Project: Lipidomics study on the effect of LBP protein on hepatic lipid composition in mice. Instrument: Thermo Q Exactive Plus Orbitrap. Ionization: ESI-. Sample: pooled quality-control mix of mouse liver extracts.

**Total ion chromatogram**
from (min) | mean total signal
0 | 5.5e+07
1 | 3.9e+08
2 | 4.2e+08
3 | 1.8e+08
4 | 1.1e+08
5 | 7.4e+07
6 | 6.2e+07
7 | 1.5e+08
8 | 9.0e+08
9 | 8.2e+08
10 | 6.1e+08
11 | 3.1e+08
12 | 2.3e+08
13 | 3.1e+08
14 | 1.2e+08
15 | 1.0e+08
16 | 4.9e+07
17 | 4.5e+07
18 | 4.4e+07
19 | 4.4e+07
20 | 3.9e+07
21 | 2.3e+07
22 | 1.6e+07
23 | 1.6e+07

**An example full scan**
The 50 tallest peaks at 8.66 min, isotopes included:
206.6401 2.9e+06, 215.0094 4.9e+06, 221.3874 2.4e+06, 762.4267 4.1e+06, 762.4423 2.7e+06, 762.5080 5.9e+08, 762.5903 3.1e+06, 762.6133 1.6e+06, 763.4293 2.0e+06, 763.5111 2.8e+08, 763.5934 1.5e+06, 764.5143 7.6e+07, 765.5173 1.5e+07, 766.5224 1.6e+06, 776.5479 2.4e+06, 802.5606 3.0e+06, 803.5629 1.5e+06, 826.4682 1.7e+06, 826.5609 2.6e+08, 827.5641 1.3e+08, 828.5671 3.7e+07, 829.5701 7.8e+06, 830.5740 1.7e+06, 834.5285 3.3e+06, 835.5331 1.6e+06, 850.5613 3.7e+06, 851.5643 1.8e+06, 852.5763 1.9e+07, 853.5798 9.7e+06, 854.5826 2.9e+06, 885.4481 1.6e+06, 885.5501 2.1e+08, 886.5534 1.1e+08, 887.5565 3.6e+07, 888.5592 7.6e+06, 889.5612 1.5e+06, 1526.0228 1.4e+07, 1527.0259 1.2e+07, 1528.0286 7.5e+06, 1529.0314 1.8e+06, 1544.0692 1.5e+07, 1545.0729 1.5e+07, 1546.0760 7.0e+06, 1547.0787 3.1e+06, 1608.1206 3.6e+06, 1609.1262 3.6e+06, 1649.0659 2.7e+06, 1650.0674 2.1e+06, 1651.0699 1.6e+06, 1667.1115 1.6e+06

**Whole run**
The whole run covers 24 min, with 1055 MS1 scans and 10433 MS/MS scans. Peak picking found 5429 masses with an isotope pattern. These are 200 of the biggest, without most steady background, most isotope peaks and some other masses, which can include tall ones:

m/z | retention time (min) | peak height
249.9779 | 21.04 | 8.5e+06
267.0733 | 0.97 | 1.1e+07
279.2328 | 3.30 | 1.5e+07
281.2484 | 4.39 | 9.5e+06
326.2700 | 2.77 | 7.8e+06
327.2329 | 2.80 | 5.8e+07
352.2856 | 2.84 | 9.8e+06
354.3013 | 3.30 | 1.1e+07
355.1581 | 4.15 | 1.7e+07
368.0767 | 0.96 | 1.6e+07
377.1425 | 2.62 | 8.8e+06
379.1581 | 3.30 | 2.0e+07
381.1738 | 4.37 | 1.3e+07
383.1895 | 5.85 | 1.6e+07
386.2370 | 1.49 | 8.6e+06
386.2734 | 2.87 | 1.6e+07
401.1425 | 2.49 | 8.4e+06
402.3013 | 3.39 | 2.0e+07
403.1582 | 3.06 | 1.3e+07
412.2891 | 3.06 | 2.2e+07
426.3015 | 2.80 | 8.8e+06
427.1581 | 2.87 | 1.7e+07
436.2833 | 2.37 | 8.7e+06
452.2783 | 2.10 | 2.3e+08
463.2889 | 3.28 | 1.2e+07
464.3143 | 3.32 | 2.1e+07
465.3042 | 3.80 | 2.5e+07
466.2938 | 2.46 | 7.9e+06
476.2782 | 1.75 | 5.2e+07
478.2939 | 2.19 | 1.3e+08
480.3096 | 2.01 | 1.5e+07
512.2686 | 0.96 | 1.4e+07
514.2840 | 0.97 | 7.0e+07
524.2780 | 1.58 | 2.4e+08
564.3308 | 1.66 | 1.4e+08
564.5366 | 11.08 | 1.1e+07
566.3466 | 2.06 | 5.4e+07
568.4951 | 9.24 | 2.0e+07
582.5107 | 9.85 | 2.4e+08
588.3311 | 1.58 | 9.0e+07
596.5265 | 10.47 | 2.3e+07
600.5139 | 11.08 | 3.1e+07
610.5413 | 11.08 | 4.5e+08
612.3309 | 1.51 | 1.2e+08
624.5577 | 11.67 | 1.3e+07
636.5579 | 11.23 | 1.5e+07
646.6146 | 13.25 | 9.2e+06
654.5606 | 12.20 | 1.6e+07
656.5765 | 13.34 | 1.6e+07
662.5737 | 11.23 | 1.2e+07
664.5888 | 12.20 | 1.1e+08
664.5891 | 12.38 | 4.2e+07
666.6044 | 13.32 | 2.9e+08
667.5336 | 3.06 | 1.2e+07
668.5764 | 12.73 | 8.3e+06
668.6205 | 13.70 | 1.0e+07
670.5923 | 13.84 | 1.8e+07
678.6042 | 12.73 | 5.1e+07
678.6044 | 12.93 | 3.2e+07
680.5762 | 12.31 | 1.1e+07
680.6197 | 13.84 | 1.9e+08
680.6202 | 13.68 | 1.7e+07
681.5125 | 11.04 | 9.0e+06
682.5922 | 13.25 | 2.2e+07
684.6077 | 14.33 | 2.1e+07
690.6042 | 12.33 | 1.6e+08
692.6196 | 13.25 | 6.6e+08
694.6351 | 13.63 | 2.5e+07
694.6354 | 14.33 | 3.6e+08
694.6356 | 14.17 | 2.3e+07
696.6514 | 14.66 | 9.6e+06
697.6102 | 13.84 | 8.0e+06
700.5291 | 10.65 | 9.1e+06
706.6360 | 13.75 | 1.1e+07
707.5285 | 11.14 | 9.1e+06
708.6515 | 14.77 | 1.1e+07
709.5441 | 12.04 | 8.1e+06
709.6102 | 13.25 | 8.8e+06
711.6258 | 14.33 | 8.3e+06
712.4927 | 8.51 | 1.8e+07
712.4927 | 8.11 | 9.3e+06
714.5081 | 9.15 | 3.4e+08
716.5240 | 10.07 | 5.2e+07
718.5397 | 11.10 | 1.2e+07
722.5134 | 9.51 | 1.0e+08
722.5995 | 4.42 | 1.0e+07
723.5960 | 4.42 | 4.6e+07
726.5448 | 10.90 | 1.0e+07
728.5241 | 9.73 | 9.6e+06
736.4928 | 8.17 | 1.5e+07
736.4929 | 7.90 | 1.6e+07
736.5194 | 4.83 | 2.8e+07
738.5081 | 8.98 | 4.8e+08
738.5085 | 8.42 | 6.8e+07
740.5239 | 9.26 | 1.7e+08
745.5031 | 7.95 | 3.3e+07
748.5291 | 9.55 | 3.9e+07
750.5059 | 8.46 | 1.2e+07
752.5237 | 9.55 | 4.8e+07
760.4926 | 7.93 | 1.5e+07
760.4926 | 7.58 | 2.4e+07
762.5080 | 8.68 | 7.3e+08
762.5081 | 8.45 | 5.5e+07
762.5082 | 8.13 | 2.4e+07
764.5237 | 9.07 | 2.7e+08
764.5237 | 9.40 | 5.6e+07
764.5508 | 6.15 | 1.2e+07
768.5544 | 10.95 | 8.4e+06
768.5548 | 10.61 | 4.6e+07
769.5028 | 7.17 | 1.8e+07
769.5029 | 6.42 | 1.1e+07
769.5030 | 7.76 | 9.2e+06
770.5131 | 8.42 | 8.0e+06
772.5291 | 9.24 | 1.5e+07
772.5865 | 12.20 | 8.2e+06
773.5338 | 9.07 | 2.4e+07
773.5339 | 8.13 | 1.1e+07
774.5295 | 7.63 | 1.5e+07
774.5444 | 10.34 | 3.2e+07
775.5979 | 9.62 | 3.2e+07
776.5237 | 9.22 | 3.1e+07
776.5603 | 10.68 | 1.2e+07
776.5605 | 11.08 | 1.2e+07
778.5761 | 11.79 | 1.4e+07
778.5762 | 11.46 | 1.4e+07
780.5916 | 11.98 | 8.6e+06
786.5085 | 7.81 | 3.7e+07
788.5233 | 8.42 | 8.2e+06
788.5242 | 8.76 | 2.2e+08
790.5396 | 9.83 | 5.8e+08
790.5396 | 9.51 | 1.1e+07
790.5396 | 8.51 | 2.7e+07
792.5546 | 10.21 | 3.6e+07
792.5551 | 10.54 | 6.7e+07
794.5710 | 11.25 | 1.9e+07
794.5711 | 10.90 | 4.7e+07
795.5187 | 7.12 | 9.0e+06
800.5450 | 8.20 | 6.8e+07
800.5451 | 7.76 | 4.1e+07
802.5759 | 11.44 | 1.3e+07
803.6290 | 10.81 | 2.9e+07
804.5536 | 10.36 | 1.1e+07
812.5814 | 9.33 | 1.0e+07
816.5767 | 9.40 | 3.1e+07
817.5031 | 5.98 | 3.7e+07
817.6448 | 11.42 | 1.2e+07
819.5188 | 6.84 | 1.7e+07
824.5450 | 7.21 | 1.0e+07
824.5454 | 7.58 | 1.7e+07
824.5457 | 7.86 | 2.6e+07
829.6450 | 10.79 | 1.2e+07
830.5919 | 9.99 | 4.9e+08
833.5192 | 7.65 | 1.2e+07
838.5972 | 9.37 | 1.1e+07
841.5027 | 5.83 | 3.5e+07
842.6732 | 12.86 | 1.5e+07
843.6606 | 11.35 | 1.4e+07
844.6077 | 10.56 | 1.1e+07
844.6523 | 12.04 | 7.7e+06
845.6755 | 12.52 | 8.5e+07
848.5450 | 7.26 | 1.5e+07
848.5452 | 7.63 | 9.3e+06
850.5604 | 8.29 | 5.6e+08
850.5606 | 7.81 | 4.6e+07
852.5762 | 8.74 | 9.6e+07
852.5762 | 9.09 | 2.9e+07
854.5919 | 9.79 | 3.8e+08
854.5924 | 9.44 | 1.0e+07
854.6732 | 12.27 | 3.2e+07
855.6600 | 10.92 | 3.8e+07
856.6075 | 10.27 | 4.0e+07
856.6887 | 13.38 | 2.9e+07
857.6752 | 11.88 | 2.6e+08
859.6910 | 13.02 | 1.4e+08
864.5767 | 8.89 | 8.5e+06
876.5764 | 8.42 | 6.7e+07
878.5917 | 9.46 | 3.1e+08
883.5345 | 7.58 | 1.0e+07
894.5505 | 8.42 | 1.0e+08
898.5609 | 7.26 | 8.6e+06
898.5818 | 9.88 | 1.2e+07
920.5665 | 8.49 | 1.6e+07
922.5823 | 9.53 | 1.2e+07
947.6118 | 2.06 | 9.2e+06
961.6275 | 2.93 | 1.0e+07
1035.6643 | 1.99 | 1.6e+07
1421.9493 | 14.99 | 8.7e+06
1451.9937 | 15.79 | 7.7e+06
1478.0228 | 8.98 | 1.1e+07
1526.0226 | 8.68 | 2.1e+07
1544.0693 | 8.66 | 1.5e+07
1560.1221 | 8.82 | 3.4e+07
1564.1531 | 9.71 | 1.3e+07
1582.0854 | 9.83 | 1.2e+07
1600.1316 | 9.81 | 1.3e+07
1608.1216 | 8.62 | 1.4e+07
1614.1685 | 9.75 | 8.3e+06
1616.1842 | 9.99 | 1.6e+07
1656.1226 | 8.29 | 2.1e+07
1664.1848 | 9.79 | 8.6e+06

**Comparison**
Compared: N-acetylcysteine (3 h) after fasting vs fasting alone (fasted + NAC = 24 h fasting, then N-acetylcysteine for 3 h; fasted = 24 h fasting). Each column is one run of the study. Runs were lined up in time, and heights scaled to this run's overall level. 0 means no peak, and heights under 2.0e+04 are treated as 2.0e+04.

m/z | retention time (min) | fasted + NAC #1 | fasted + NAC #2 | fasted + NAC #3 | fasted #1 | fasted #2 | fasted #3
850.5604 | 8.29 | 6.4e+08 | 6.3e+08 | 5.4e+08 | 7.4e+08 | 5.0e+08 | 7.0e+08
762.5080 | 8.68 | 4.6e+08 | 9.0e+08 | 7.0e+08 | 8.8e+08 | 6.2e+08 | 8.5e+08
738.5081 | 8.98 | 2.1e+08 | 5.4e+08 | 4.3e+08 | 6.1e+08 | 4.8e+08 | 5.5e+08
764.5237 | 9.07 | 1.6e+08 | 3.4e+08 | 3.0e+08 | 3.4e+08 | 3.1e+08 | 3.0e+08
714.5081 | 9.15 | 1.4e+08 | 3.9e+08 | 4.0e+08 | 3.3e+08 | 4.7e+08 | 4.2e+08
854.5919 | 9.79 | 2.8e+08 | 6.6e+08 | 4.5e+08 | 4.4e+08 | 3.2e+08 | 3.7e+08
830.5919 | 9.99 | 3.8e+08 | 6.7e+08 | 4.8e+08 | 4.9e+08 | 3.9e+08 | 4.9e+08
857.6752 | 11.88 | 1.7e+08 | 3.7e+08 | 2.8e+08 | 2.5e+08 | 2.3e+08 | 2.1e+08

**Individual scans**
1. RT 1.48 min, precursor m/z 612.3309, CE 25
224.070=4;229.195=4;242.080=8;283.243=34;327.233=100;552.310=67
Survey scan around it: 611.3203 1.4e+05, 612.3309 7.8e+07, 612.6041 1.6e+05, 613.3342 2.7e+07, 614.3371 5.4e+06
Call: Lipid: LPC 22:6 (C30H50NO7P, [M+HCOO]-).
Peak formulas, by exact mass:
  552.310 = C29H47NO7P- (loss of C2H4O2)
  327.233 = C22H31O2-
  283.243 = C21H31-
  242.080 = C7H17NO6P-
  229.195 = C17H25-

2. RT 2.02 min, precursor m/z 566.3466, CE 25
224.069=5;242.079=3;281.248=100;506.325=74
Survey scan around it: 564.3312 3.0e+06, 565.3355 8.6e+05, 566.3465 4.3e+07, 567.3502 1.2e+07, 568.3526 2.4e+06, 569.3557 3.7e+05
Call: [M+HCOO]- of LPC 18:1, C26H52NO7P (rule-based lipid annotation).
Peak formulas, by exact mass:
  506.325 = C25H49NO7P- (loss of C2H4O2)
  281.248 = C18H33O2-
  224.069 = C7H15NO5P-

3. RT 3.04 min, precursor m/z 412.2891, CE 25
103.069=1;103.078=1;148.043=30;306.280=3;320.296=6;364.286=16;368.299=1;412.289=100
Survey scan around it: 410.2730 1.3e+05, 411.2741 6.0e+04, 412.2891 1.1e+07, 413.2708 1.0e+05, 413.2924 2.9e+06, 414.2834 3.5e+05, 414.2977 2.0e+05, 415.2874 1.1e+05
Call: Tentatively the lipid FA 18:1 amide of methionine (C23H43NO3S, [M-H]-). (p = 0.62).
Peak formulas, by exact mass:
  412.289 = C23H42NO3S- (precursor)
  368.299 = C22H42NOS- (loss of CO2)
  364.286 = C22H38NO3- (loss of CH4S)
  320.296 = C21H38NO- (loss of C2H4O2S)
  306.280 = C20H36NO-
  148.043 = C5H10NO2S-

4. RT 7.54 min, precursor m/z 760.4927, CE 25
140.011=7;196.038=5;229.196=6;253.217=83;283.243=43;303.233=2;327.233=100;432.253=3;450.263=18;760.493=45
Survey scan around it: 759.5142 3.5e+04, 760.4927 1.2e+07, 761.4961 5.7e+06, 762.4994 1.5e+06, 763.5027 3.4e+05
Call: PE 16:1_22:6, C43H72NO8P, [M-H]-; phosphatidylethanolamine by its class-specific fragments.
Peak formulas, by exact mass:
  760.493 = C43H71NO8P- (precursor)
  450.263 = C21H41NO7P-
  327.233 = C22H31O2-
  283.243 = C21H31-
  253.217 = C16H29O2-
  229.196 = C17H25-
  196.038 = C5H11NO5P-
  140.011 = C2H7NO4P-

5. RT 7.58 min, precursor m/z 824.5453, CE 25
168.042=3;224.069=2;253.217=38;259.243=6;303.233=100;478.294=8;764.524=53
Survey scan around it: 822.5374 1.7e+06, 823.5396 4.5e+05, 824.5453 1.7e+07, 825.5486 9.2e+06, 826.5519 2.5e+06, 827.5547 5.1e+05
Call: The fragments point to phosphatidylcholine: PC 16:1_20:4, C44H78NO8P, [M+HCOO]-. Double-bond positions are not determined.
Peak formulas, by exact mass:
  764.524 = C43H75NO8P- (loss of C2H4O2)
  478.294 = C23H45NO7P-
  303.233 = C20H31O2-
  259.243 = C19H31-
  253.217 = C16H29O2-

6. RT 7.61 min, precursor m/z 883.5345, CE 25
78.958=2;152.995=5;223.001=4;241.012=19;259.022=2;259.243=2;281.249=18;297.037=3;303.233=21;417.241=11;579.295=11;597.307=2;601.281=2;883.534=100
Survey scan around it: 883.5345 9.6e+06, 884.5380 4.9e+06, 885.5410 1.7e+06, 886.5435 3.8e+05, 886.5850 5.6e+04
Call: phosphatidylinositol; PI 18:1_20:4; C47H81O13P; [M-H]-.
Peak formulas, by exact mass:
  883.534 = C47H80O13P- (precursor)
  579.295 = C27H48O11P-
  417.241 = C21H38O6P-
  303.233 = C20H31O2-
  297.037 = C9H14O9P-
  281.249 = C18H33O2-
  259.243 = C19H31-
  259.022 = C6H12O9P-
  241.012 = C6H10O8P-
  223.001 = C6H8O7P-
  152.995 = C3H6O5P-

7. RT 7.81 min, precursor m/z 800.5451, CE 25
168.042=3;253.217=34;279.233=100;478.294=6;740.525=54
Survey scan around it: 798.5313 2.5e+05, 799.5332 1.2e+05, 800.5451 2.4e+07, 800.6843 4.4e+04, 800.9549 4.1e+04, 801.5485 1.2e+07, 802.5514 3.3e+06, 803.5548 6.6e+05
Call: [M+HCOO]- of PC 16:1_18:2, C42H78NO8P (rule-based lipid annotation). Double-bond positions are not determined.
Peak formulas, by exact mass:
  740.525 = C41H75NO8P- (loss of C2H4O2)
  478.294 = C23H45NO7P-
  279.233 = C18H31O2-
  253.217 = C16H29O2-

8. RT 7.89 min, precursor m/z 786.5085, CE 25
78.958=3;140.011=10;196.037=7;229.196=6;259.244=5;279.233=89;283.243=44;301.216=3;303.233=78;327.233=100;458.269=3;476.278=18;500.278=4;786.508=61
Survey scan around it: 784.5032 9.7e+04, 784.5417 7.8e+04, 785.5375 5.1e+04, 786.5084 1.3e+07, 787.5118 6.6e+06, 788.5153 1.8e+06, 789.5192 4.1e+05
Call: Level 3: PE 40:8 | C45H74NO8P | [M-H]-. Only the total of carbons and double bonds is known.
Peak formulas, by exact mass:
  786.508 = C45H73NO8P- (precursor)
  500.278 = C25H43NO7P-
  476.278 = C23H43NO7P-
  327.233 = C22H31O2-
  303.233 = C20H31O2-
  283.243 = C21H31-
  279.233 = C18H31O2-
  229.196 = C17H25-
  196.037 = C5H11NO5P-
  140.011 = C2H7NO4P-

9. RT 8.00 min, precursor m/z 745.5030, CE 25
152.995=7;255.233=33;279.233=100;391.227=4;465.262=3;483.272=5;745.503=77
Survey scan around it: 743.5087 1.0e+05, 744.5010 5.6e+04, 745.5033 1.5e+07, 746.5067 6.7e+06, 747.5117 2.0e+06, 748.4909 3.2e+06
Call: [M-H]- of PG 16:0_18:2, C40H75O10P (rule-based lipid annotation). Double-bond positions are not determined.
Peak formulas, by exact mass:
  745.503 = C40H74O10P- (precursor)
  483.272 = C22H44O9P-
  391.227 = C26H31O3-
  279.233 = C18H31O2-
  255.233 = C16H31O2-
  152.995 = C3H6O5P-

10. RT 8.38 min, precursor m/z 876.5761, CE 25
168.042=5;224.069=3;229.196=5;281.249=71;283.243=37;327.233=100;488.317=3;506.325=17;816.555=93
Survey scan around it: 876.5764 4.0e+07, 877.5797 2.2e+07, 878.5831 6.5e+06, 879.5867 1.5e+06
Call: PC 18:1_22:6, C48H82NO8P, [M+HCOO]-; phosphatidylcholine by its class-specific fragments. Double-bond positions are not determined.
Peak formulas, by exact mass:
  816.555 = C47H79NO8P- (loss of C2H4O2)
  506.325 = C25H49NO7P-
  327.233 = C22H31O2-
  283.243 = C21H31-
  281.249 = C18H33O2-
  229.196 = C17H25-
  168.042 = C4H11NO4P-

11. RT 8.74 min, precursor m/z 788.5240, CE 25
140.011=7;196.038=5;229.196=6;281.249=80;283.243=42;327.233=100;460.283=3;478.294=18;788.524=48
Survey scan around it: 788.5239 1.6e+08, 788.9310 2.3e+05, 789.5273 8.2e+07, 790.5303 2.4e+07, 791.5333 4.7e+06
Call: [M-H]- of PE 18:1_22:6, C45H76NO8P (rule-based lipid annotation). Double-bond positions are not determined.
Peak formulas, by exact mass:
  788.524 = C45H75NO8P- (precursor)
  478.294 = C23H45NO7P-
  327.233 = C22H31O2-
  283.243 = C21H31-
  281.249 = C18H33O2-
  229.196 = C17H25-
  196.038 = C5H11NO5P-
  140.011 = C2H7NO4P-

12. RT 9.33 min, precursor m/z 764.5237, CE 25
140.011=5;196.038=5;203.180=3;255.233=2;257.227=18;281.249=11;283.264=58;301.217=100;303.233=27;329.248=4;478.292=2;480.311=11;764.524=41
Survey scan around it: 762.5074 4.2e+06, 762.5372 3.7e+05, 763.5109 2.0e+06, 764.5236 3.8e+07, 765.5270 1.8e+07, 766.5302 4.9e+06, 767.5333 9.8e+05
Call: PE 18:0_20:5, C43H76NO8P, [M-H]-; phosphatidylethanolamine by its class-specific fragments. Double-bond positions are not determined.
Peak formulas, by exact mass:
  764.524 = C43H75NO8P- (precursor)
  303.233 = C20H31O2-
  301.217 = C20H29O2-
  283.264 = C18H35O2-
  281.249 = C18H33O2-
  257.227 = C19H29-
  196.038 = C5H11NO5P-
  140.011 = C2H7NO4P-

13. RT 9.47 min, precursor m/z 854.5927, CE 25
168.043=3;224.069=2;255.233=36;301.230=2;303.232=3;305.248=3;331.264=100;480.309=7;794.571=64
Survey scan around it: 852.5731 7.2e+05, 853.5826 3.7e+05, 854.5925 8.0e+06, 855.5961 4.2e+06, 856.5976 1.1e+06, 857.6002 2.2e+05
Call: PC 16:0_22:4, C46H84NO8P, [M+HCOO]-; phosphatidylcholine by its class-specific fragments. Chain lengths come from the fragments; sn-positions and double-bond positions are open.
Peak formulas, by exact mass:
  794.571 = C45H81NO8P- (loss of C2H4O2)
  480.309 = C23H47NO7P-
  331.264 = C22H35O2-
  255.233 = C16H31O2-

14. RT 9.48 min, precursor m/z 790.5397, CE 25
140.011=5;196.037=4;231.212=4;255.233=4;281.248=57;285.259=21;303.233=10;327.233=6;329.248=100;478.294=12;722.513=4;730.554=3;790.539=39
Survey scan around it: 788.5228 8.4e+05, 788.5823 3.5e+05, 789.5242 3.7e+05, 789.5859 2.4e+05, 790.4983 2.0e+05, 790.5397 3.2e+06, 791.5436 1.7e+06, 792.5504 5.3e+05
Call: [M-H]- of PE 18:1_22:5, C45H78NO8P (rule-based lipid annotation). Chain lengths come from the fragments; sn-positions and double-bond positions are open.
Peak formulas, by exact mass:
  790.539 = C45H77NO8P- (precursor)
  478.294 = C23H45NO7P-
  329.248 = C22H33O2-
  327.233 = C22H31O2-
  303.233 = C20H31O2-
  285.259 = C21H33-
  281.248 = C18H33O2-
  140.011 = C2H7NO4P-

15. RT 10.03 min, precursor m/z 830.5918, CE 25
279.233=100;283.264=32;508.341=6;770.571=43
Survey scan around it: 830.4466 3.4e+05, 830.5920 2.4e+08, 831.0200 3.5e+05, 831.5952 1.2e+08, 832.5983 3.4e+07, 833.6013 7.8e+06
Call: The fragments point to phosphatidylcholine: PC 18:0_18:2, C44H84NO8P, [M+HCOO]-.
Peak formulas, by exact mass:
  770.571 = C43H81NO8P- (loss of C2H4O2)
  508.341 = C25H51NO7P-
  283.264 = C18H35O2-
  279.233 = C18H31O2-

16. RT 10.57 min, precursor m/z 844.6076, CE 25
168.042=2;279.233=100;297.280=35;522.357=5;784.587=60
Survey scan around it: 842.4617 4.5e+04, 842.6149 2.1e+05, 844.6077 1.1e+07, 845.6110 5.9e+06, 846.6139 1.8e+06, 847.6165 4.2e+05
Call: phosphatidylcholine; PC 18:2_19:0; C45H86NO8P; [M+HCOO]-.
Peak formulas, by exact mass:
  784.587 = C44H83NO8P- (loss of C2H4O2)
  522.357 = C26H53NO7P-
  297.280 = C19H37O2-
  279.233 = C18H31O2-

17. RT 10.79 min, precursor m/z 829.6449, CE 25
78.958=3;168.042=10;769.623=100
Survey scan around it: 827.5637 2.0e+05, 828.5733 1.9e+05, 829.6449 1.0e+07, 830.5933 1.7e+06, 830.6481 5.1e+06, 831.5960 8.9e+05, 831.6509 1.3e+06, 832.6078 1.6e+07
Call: Lipid SM 40:2;O2 (C45H89N2O6P, [M+HCOO]-); chains and positions are not fixed. (p = 0.91).
Peak formulas, by exact mass:
  769.623 = C44H86N2O6P- (loss of C2H4O2)
  168.042 = C4H11NO4P-

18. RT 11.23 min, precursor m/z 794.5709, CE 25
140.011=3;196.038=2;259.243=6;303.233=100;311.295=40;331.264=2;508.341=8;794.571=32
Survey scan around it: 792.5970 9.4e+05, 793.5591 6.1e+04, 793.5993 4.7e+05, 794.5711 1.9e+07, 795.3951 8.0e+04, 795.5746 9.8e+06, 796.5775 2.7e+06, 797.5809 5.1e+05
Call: Fragments are those of a phosphatidylethanolamine. Mass fits PE 20:0_20:4, C45H82NO8P, as [M-H]-. Double-bond positions are not determined.
Peak formulas, by exact mass:
  794.571 = C45H81NO8P- (precursor)
  508.341 = C25H51NO7P-
  311.295 = C20H39O2-
  303.233 = C20H31O2-
  259.243 = C19H31-

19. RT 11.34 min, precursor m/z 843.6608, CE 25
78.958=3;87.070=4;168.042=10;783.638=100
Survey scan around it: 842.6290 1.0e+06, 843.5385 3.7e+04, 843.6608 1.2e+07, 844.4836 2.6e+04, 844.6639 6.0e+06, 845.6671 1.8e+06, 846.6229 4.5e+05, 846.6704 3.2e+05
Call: [M+HCOO]- of SM 41:2;O2, C46H91N2O6P (rule-based lipid annotation).
Peak formulas, by exact mass:
  783.638 = C45H88N2O6P- (loss of C2H4O2)
  168.042 = C4H11NO4P-

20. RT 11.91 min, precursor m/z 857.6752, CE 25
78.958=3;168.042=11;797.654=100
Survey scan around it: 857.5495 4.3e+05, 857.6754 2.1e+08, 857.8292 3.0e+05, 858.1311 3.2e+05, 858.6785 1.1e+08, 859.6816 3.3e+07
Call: Lipid SM 42:2;O2 (C47H93N2O6P, [M+HCOO]-); chains and positions are not fixed. (p = 1.00).
Peak formulas, by exact mass:
  797.654 = C46H90N2O6P- (loss of C2H4O2)
  168.042 = C4H11NO4P-

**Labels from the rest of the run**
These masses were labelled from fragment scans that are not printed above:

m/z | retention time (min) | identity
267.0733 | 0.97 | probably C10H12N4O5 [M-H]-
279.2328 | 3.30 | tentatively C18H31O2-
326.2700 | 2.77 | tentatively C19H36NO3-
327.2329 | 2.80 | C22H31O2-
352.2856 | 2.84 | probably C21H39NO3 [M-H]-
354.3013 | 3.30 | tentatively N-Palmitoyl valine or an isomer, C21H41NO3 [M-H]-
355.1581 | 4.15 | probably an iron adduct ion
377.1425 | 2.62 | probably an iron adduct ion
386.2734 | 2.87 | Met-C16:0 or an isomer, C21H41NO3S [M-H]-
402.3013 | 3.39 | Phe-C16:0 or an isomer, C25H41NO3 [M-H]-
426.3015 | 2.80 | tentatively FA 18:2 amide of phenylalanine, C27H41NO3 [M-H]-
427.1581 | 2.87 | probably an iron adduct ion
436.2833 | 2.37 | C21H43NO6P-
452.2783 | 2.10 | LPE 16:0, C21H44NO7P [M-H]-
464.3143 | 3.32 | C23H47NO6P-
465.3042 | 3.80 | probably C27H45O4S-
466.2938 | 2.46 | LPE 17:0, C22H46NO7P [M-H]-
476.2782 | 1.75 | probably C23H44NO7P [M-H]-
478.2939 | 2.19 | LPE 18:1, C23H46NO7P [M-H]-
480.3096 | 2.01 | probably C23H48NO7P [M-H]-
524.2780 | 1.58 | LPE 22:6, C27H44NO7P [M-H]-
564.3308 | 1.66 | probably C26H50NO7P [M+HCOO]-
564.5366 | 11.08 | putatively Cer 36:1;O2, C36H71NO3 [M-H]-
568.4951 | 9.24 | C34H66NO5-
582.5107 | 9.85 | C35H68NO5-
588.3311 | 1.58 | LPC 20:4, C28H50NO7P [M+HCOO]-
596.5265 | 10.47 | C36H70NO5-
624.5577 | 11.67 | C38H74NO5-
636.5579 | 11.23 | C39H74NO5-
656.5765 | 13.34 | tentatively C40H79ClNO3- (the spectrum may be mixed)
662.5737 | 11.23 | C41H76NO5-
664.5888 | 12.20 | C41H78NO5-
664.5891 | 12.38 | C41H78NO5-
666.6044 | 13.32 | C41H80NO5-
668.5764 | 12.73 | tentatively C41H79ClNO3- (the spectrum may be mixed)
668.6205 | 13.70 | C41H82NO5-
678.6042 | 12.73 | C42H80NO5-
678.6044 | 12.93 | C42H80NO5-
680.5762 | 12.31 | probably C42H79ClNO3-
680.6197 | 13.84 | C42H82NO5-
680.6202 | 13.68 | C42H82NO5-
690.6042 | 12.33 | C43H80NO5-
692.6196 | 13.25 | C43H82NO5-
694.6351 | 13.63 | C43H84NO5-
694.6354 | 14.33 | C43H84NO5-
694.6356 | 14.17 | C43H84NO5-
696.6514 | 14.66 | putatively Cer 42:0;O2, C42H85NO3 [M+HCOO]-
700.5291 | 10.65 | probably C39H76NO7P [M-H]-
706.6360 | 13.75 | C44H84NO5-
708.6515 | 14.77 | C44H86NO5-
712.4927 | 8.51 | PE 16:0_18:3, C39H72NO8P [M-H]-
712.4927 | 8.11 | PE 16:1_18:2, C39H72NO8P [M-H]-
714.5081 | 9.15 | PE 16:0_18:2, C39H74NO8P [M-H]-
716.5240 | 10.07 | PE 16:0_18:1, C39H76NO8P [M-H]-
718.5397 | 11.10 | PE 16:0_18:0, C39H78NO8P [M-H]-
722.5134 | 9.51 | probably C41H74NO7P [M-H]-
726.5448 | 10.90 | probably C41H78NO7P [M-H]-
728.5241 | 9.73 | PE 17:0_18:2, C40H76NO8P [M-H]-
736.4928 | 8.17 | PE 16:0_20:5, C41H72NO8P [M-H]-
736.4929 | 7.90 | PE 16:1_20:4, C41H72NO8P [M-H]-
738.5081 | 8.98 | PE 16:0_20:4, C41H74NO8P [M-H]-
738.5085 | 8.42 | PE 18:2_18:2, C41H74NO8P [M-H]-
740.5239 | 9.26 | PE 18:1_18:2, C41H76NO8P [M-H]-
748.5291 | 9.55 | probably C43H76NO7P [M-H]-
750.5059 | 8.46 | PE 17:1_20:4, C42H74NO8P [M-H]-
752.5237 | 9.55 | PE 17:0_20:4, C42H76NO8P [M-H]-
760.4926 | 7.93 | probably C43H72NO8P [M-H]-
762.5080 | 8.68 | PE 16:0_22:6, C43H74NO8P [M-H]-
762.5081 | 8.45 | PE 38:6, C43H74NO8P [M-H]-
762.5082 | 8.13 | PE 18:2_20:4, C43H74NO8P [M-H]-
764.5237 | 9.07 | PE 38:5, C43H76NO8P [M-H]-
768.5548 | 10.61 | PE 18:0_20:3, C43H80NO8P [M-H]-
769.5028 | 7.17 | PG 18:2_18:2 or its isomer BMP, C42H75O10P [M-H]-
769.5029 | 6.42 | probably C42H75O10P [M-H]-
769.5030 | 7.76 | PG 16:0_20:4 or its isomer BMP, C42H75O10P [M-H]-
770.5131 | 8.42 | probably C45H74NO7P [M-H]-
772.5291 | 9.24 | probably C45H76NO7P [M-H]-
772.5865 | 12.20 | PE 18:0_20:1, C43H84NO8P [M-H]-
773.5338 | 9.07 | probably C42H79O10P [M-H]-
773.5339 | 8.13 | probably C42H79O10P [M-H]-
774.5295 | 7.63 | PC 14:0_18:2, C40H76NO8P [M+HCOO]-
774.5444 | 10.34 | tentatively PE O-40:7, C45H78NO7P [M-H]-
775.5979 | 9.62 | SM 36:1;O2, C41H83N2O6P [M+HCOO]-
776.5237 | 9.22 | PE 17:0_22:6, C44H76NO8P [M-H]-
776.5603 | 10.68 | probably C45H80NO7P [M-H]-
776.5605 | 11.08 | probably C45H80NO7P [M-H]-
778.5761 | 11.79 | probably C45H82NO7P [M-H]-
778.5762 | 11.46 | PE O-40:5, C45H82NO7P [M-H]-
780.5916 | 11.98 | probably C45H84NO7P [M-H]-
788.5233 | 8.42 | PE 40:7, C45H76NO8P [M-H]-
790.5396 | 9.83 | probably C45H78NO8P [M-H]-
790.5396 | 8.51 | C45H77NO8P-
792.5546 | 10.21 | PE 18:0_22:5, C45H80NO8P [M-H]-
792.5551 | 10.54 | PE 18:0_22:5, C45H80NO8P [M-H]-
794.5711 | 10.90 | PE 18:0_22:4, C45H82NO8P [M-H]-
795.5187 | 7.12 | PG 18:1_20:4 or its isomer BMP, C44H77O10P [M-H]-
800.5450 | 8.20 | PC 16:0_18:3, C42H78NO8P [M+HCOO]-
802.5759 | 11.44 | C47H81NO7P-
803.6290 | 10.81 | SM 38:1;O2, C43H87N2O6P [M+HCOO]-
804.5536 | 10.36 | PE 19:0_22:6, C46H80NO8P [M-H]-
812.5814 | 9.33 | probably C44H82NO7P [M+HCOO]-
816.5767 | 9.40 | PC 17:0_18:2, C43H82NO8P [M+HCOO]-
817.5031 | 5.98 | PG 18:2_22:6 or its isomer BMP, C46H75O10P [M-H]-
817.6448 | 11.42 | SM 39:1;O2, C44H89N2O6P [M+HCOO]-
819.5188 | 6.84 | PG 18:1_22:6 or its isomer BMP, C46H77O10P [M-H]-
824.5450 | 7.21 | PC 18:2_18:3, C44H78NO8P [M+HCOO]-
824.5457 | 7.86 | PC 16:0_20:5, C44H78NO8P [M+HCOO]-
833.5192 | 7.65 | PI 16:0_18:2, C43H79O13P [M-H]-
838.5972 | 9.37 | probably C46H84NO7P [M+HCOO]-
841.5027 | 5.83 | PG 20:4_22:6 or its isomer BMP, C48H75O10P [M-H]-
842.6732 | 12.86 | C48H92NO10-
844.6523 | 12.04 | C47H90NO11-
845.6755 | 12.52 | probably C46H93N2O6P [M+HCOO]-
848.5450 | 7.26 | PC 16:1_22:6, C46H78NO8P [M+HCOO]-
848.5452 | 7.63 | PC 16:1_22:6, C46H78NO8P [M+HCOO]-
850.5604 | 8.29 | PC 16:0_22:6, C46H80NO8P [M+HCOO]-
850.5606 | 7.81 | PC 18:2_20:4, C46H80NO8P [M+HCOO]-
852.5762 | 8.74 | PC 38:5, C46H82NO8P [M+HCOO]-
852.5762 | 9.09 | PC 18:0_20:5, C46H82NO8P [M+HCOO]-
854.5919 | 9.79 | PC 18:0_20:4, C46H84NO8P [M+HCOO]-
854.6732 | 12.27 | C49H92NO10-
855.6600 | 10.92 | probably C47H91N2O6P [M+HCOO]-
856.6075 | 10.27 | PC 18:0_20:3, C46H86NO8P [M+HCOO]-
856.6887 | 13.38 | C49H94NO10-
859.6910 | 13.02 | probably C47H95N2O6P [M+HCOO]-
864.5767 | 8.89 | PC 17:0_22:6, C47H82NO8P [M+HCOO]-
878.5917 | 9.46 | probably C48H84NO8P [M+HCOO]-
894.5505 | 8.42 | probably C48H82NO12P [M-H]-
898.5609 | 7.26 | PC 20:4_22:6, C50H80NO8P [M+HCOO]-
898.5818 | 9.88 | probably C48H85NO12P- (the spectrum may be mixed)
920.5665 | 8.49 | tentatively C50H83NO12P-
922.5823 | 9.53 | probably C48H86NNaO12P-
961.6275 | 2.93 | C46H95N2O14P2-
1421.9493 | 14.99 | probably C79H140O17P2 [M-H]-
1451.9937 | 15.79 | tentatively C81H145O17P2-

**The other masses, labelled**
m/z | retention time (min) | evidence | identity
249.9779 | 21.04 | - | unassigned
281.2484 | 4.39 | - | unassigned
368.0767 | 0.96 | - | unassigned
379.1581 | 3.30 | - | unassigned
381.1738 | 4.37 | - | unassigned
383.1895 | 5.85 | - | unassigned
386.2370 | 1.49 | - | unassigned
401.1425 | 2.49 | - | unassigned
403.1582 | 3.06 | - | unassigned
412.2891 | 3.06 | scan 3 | tentatively FA 18:1 amide of methionine, C23H43NO3S [M-H]-
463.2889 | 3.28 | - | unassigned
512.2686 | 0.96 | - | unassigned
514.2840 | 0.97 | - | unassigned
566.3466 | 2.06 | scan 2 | LPC 18:1, C26H52NO7P [M+HCOO]-
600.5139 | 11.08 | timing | probably [M+Cl]- of the molecule that gives 564.5366 (putatively Cer 36:1;O2)
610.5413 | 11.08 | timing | probably [M+HCOO]- of the molecule that gives 564.5366 (putatively Cer 36:1;O2)
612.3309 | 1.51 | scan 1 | LPC 22:6, C30H50NO7P [M+HCOO]-
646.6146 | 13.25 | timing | probably [M-H]- of the molecule that gives 692.6196 (C42H81NO3)
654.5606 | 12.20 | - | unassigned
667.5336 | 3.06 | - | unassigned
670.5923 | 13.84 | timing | probably [M+Cl]- of the molecule that gives 680.6197 (C41H81NO3)
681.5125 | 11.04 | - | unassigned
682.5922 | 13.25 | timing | probably [M+Cl]- of the molecule that gives 692.6196 (C42H81NO3)
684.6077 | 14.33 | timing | probably [M+Cl]- of the molecule that gives 694.6354 (C42H83NO3)
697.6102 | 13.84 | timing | probably [M+NO3]- of the molecule that gives 680.6197 (C41H81NO3)
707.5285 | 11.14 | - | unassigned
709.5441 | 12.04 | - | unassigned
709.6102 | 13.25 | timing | probably [M+NO3]- of the molecule that gives 692.6196 (C42H81NO3)
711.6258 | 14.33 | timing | probably [M+NO3]- of the molecule that gives 694.6354 (C42H83NO3)
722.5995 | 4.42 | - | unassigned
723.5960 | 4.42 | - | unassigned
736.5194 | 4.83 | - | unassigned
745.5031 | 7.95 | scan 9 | PG 16:0_18:2 or its isomer BMP, C40H75O10P [M-H]-
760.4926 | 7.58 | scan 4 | PE 16:1_22:6, C43H72NO8P [M-H]-
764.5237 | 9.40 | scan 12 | PE 18:0_20:5, C43H76NO8P [M-H]-
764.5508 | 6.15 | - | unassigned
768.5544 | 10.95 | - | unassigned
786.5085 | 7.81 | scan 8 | PE 40:8, C45H74NO8P [M-H]-
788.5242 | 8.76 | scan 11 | PE 18:1_22:6, C45H76NO8P [M-H]-
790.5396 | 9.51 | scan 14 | PE 18:1_22:5, C45H78NO8P [M-H]-
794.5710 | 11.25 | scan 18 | PE 20:0_20:4, C45H82NO8P [M-H]-
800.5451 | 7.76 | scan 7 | PC 16:1_18:2, C42H78NO8P [M+HCOO]-
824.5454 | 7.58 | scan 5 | PC 16:1_20:4, C44H78NO8P [M+HCOO]-
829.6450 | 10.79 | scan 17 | SM 40:2;O2, C45H89N2O6P [M+HCOO]-
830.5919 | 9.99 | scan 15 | PC 18:0_18:2, C44H84NO8P [M+HCOO]-
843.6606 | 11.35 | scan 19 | SM 41:2;O2, C46H91N2O6P [M+HCOO]-
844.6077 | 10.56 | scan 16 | PC 18:2_19:0, C45H86NO8P [M+HCOO]-
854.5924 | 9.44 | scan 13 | PC 16:0_22:4, C46H84NO8P [M+HCOO]-
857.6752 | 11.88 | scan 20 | SM 42:2;O2, C47H93N2O6P [M+HCOO]-
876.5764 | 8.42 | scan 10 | PC 18:1_22:6, C48H82NO8P [M+HCOO]-
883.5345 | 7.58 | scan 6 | PI 18:1_20:4, C47H81O13P [M-H]-
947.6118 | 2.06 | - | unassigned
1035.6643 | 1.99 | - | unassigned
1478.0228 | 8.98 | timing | probably [2M-H]- of the molecule that gives 738.5081 (PE 16:0_20:4)
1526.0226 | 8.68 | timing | probably [2M-H]- of the molecule that gives 762.5080 (PE 16:0_22:6)
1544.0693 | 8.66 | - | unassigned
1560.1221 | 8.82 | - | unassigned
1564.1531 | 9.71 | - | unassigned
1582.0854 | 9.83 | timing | probably [2M-H]- of the molecule that gives 790.5396 (C45H78NO8P)
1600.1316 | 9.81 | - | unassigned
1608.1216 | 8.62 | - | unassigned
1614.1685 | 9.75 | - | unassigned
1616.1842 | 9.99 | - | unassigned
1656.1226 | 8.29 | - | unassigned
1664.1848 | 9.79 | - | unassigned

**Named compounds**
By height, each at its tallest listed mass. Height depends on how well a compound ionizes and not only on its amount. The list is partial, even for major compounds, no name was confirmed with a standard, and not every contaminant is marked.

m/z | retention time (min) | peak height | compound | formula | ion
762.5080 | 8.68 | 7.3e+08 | PE 16:0_22:6 | C43H74NO8P | [M-H]-
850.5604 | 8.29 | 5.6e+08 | PC 16:0_22:6 | C46H80NO8P | [M+HCOO]-
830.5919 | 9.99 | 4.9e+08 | PC 18:0_18:2 | C44H84NO8P | [M+HCOO]-
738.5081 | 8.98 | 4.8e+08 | PE 16:0_20:4 | C41H74NO8P | [M-H]-
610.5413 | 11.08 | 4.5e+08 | putatively Cer 36:1;O2 | C36H71NO3 | probably [M+HCOO]-
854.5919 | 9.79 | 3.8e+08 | PC 18:0_20:4 | C46H84NO8P | [M+HCOO]-
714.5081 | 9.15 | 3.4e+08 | PE 16:0_18:2 | C39H74NO8P | [M-H]-
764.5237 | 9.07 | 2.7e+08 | PE 38:5 | C43H76NO8P | [M-H]-
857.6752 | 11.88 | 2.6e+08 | SM 42:2;O2 | C47H93N2O6P | [M+HCOO]-
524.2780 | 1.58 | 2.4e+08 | LPE 22:6 | C27H44NO7P | [M-H]-
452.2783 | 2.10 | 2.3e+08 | LPE 16:0 | C21H44NO7P | [M-H]-
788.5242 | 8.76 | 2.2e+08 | PE 18:1_22:6 | C45H76NO8P | [M-H]-
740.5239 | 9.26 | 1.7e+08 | PE 18:1_18:2 | C41H76NO8P | [M-H]-
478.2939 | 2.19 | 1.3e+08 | LPE 18:1 | C23H46NO7P | [M-H]-
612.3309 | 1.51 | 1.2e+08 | LPC 22:6 | C30H50NO7P | [M+HCOO]-
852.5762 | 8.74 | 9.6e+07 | PC 38:5 | C46H82NO8P | [M+HCOO]-
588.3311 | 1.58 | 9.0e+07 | LPC 20:4 | C28H50NO7P | [M+HCOO]-
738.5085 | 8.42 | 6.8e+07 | PE 18:2_18:2 | C41H74NO8P | [M-H]-
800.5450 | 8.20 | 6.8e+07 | PC 16:0_18:3 | C42H78NO8P | [M+HCOO]-
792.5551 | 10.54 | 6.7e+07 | PE 18:0_22:5 | C45H80NO8P | [M-H]-
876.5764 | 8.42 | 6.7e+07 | PC 18:1_22:6 | C48H82NO8P | [M+HCOO]-
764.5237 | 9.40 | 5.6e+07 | PE 18:0_20:5 | C43H76NO8P | [M-H]-
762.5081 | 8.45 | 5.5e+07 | PE 38:6 | C43H74NO8P | [M-H]-
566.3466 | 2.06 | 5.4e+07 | LPC 18:1 | C26H52NO7P | [M+HCOO]-
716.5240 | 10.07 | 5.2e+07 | PE 16:0_18:1 | C39H76NO8P | [M-H]-
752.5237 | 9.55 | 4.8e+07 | PE 17:0_20:4 | C42H76NO8P | [M-H]-
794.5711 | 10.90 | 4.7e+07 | PE 18:0_22:4 | C45H82NO8P | [M-H]-
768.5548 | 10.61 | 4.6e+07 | PE 18:0_20:3 | C43H80NO8P | [M-H]-
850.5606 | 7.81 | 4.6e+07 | PC 18:2_20:4 | C46H80NO8P | [M+HCOO]-
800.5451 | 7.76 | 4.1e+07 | PC 16:1_18:2 | C42H78NO8P | [M+HCOO]-
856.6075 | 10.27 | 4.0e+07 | PC 18:0_20:3 | C46H86NO8P | [M+HCOO]-
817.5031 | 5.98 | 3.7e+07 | PG 18:2_22:6 or its isomer BMP | C46H75O10P | [M-H]-
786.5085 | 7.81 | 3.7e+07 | PE 40:8 | C45H74NO8P | [M-H]-
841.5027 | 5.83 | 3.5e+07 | PG 20:4_22:6 or its isomer BMP | C48H75O10P | [M-H]-
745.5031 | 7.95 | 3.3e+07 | PG 16:0_18:2 or its isomer BMP | C40H75O10P | [M-H]-
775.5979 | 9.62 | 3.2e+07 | SM 36:1;O2 | C41H83N2O6P | [M+HCOO]-
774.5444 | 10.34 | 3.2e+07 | tentatively PE O-40:7 | C45H78NO7P | [M-H]-
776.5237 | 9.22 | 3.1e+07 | PE 17:0_22:6 | C44H76NO8P | [M-H]-
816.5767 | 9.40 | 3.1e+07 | PC 17:0_18:2 | C43H82NO8P | [M+HCOO]-
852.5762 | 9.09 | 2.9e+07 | PC 18:0_20:5 | C46H82NO8P | [M+HCOO]-
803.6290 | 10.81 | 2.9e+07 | SM 38:1;O2 | C43H87N2O6P | [M+HCOO]-
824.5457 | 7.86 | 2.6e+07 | PC 16:0_20:5 | C44H78NO8P | [M+HCOO]-
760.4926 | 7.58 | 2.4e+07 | PE 16:1_22:6 | C43H72NO8P | [M-H]-
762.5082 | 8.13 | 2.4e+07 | PE 18:2_20:4 | C43H74NO8P | [M-H]-
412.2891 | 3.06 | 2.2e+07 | tentatively FA 18:1 amide of methionine | C23H43NO3S | [M-H]-
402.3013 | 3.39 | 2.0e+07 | Phe-C16:0 or an isomer | C25H41NO3 | [M-H]-
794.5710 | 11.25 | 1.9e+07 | PE 20:0_20:4 | C45H82NO8P | [M-H]-
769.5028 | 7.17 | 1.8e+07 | PG 18:2_18:2 or its isomer BMP | C42H75O10P | [M-H]-
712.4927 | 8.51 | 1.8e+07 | PE 16:0_18:3 | C39H72NO8P | [M-H]-
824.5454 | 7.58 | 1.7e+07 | PC 16:1_20:4 | C44H78NO8P | [M+HCOO]-
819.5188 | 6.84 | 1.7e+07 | PG 18:1_22:6 or its isomer BMP | C46H77O10P | [M-H]-
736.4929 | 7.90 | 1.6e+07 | PE 16:1_20:4 | C41H72NO8P | [M-H]-
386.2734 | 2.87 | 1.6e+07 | Met-C16:0 or an isomer | C21H41NO3S | [M-H]-
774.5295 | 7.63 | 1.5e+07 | PC 14:0_18:2 | C40H76NO8P | [M+HCOO]-
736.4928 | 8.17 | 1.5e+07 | PE 16:0_20:5 | C41H72NO8P | [M-H]-
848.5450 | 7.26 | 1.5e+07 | PC 16:1_22:6 | C46H78NO8P | [M+HCOO]-
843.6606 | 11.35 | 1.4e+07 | SM 41:2;O2 | C46H91N2O6P | [M+HCOO]-
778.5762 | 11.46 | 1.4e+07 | PE O-40:5 | C45H82NO7P | [M-H]-
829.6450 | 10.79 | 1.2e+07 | SM 40:2;O2 | C45H89N2O6P | [M+HCOO]-
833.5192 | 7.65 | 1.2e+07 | PI 16:0_18:2 | C43H79O13P | [M-H]-
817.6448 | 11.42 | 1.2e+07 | SM 39:1;O2 | C44H89N2O6P | [M+HCOO]-
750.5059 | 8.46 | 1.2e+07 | PE 17:1_20:4 | C42H74NO8P | [M-H]-
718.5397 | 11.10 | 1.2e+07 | PE 16:0_18:0 | C39H78NO8P | [M-H]-
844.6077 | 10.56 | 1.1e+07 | PC 18:2_19:0 | C45H86NO8P | [M+HCOO]-
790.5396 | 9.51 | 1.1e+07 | PE 18:1_22:5 | C45H78NO8P | [M-H]-
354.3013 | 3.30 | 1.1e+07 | tentatively N-Palmitoyl valine or an isomer | C21H41NO3 | [M-H]-
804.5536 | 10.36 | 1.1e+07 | PE 19:0_22:6 | C46H80NO8P | [M-H]-
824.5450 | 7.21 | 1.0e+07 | PC 18:2_18:3 | C44H78NO8P | [M+HCOO]-
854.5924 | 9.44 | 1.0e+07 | PC 16:0_22:4 | C46H84NO8P | [M+HCOO]-
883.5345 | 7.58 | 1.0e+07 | PI 18:1_20:4 | C47H81O13P | [M-H]-

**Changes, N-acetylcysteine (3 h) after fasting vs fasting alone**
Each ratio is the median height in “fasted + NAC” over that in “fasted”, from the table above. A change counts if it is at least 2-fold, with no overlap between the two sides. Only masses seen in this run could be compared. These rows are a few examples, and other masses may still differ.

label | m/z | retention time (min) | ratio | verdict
SM 42:2;O2, C47H93N2O6P [M+HCOO]- | 857.6752 | 11.88 | 1.2 | not clearly different
PC 18:0_20:4, C46H84NO8P [M+HCOO]- | 854.5919 | 9.79 | 1.2 | not clearly different
PC 18:0_18:2, C44H84NO8P [M+HCOO]- | 830.5919 | 9.99 | 0.98 | not clearly different
PE 38:5, C43H76NO8P [M-H]- | 764.5237 | 9.07 | 0.97 | not clearly different
PE 16:0_18:2, C39H74NO8P [M-H]- | 714.5081 | 9.15 | 0.93 | not clearly different
PC 16:0_22:6, C46H80NO8P [M+HCOO]- | 850.5604 | 8.29 | 0.9 | not clearly different
PE 16:0_22:6, C43H74NO8P [M-H]- | 762.5080 | 8.68 | 0.82 | not clearly different
PE 16:0_20:4, C41H74NO8P [M-H]- | 738.5081 | 8.98 | 0.78 | not clearly different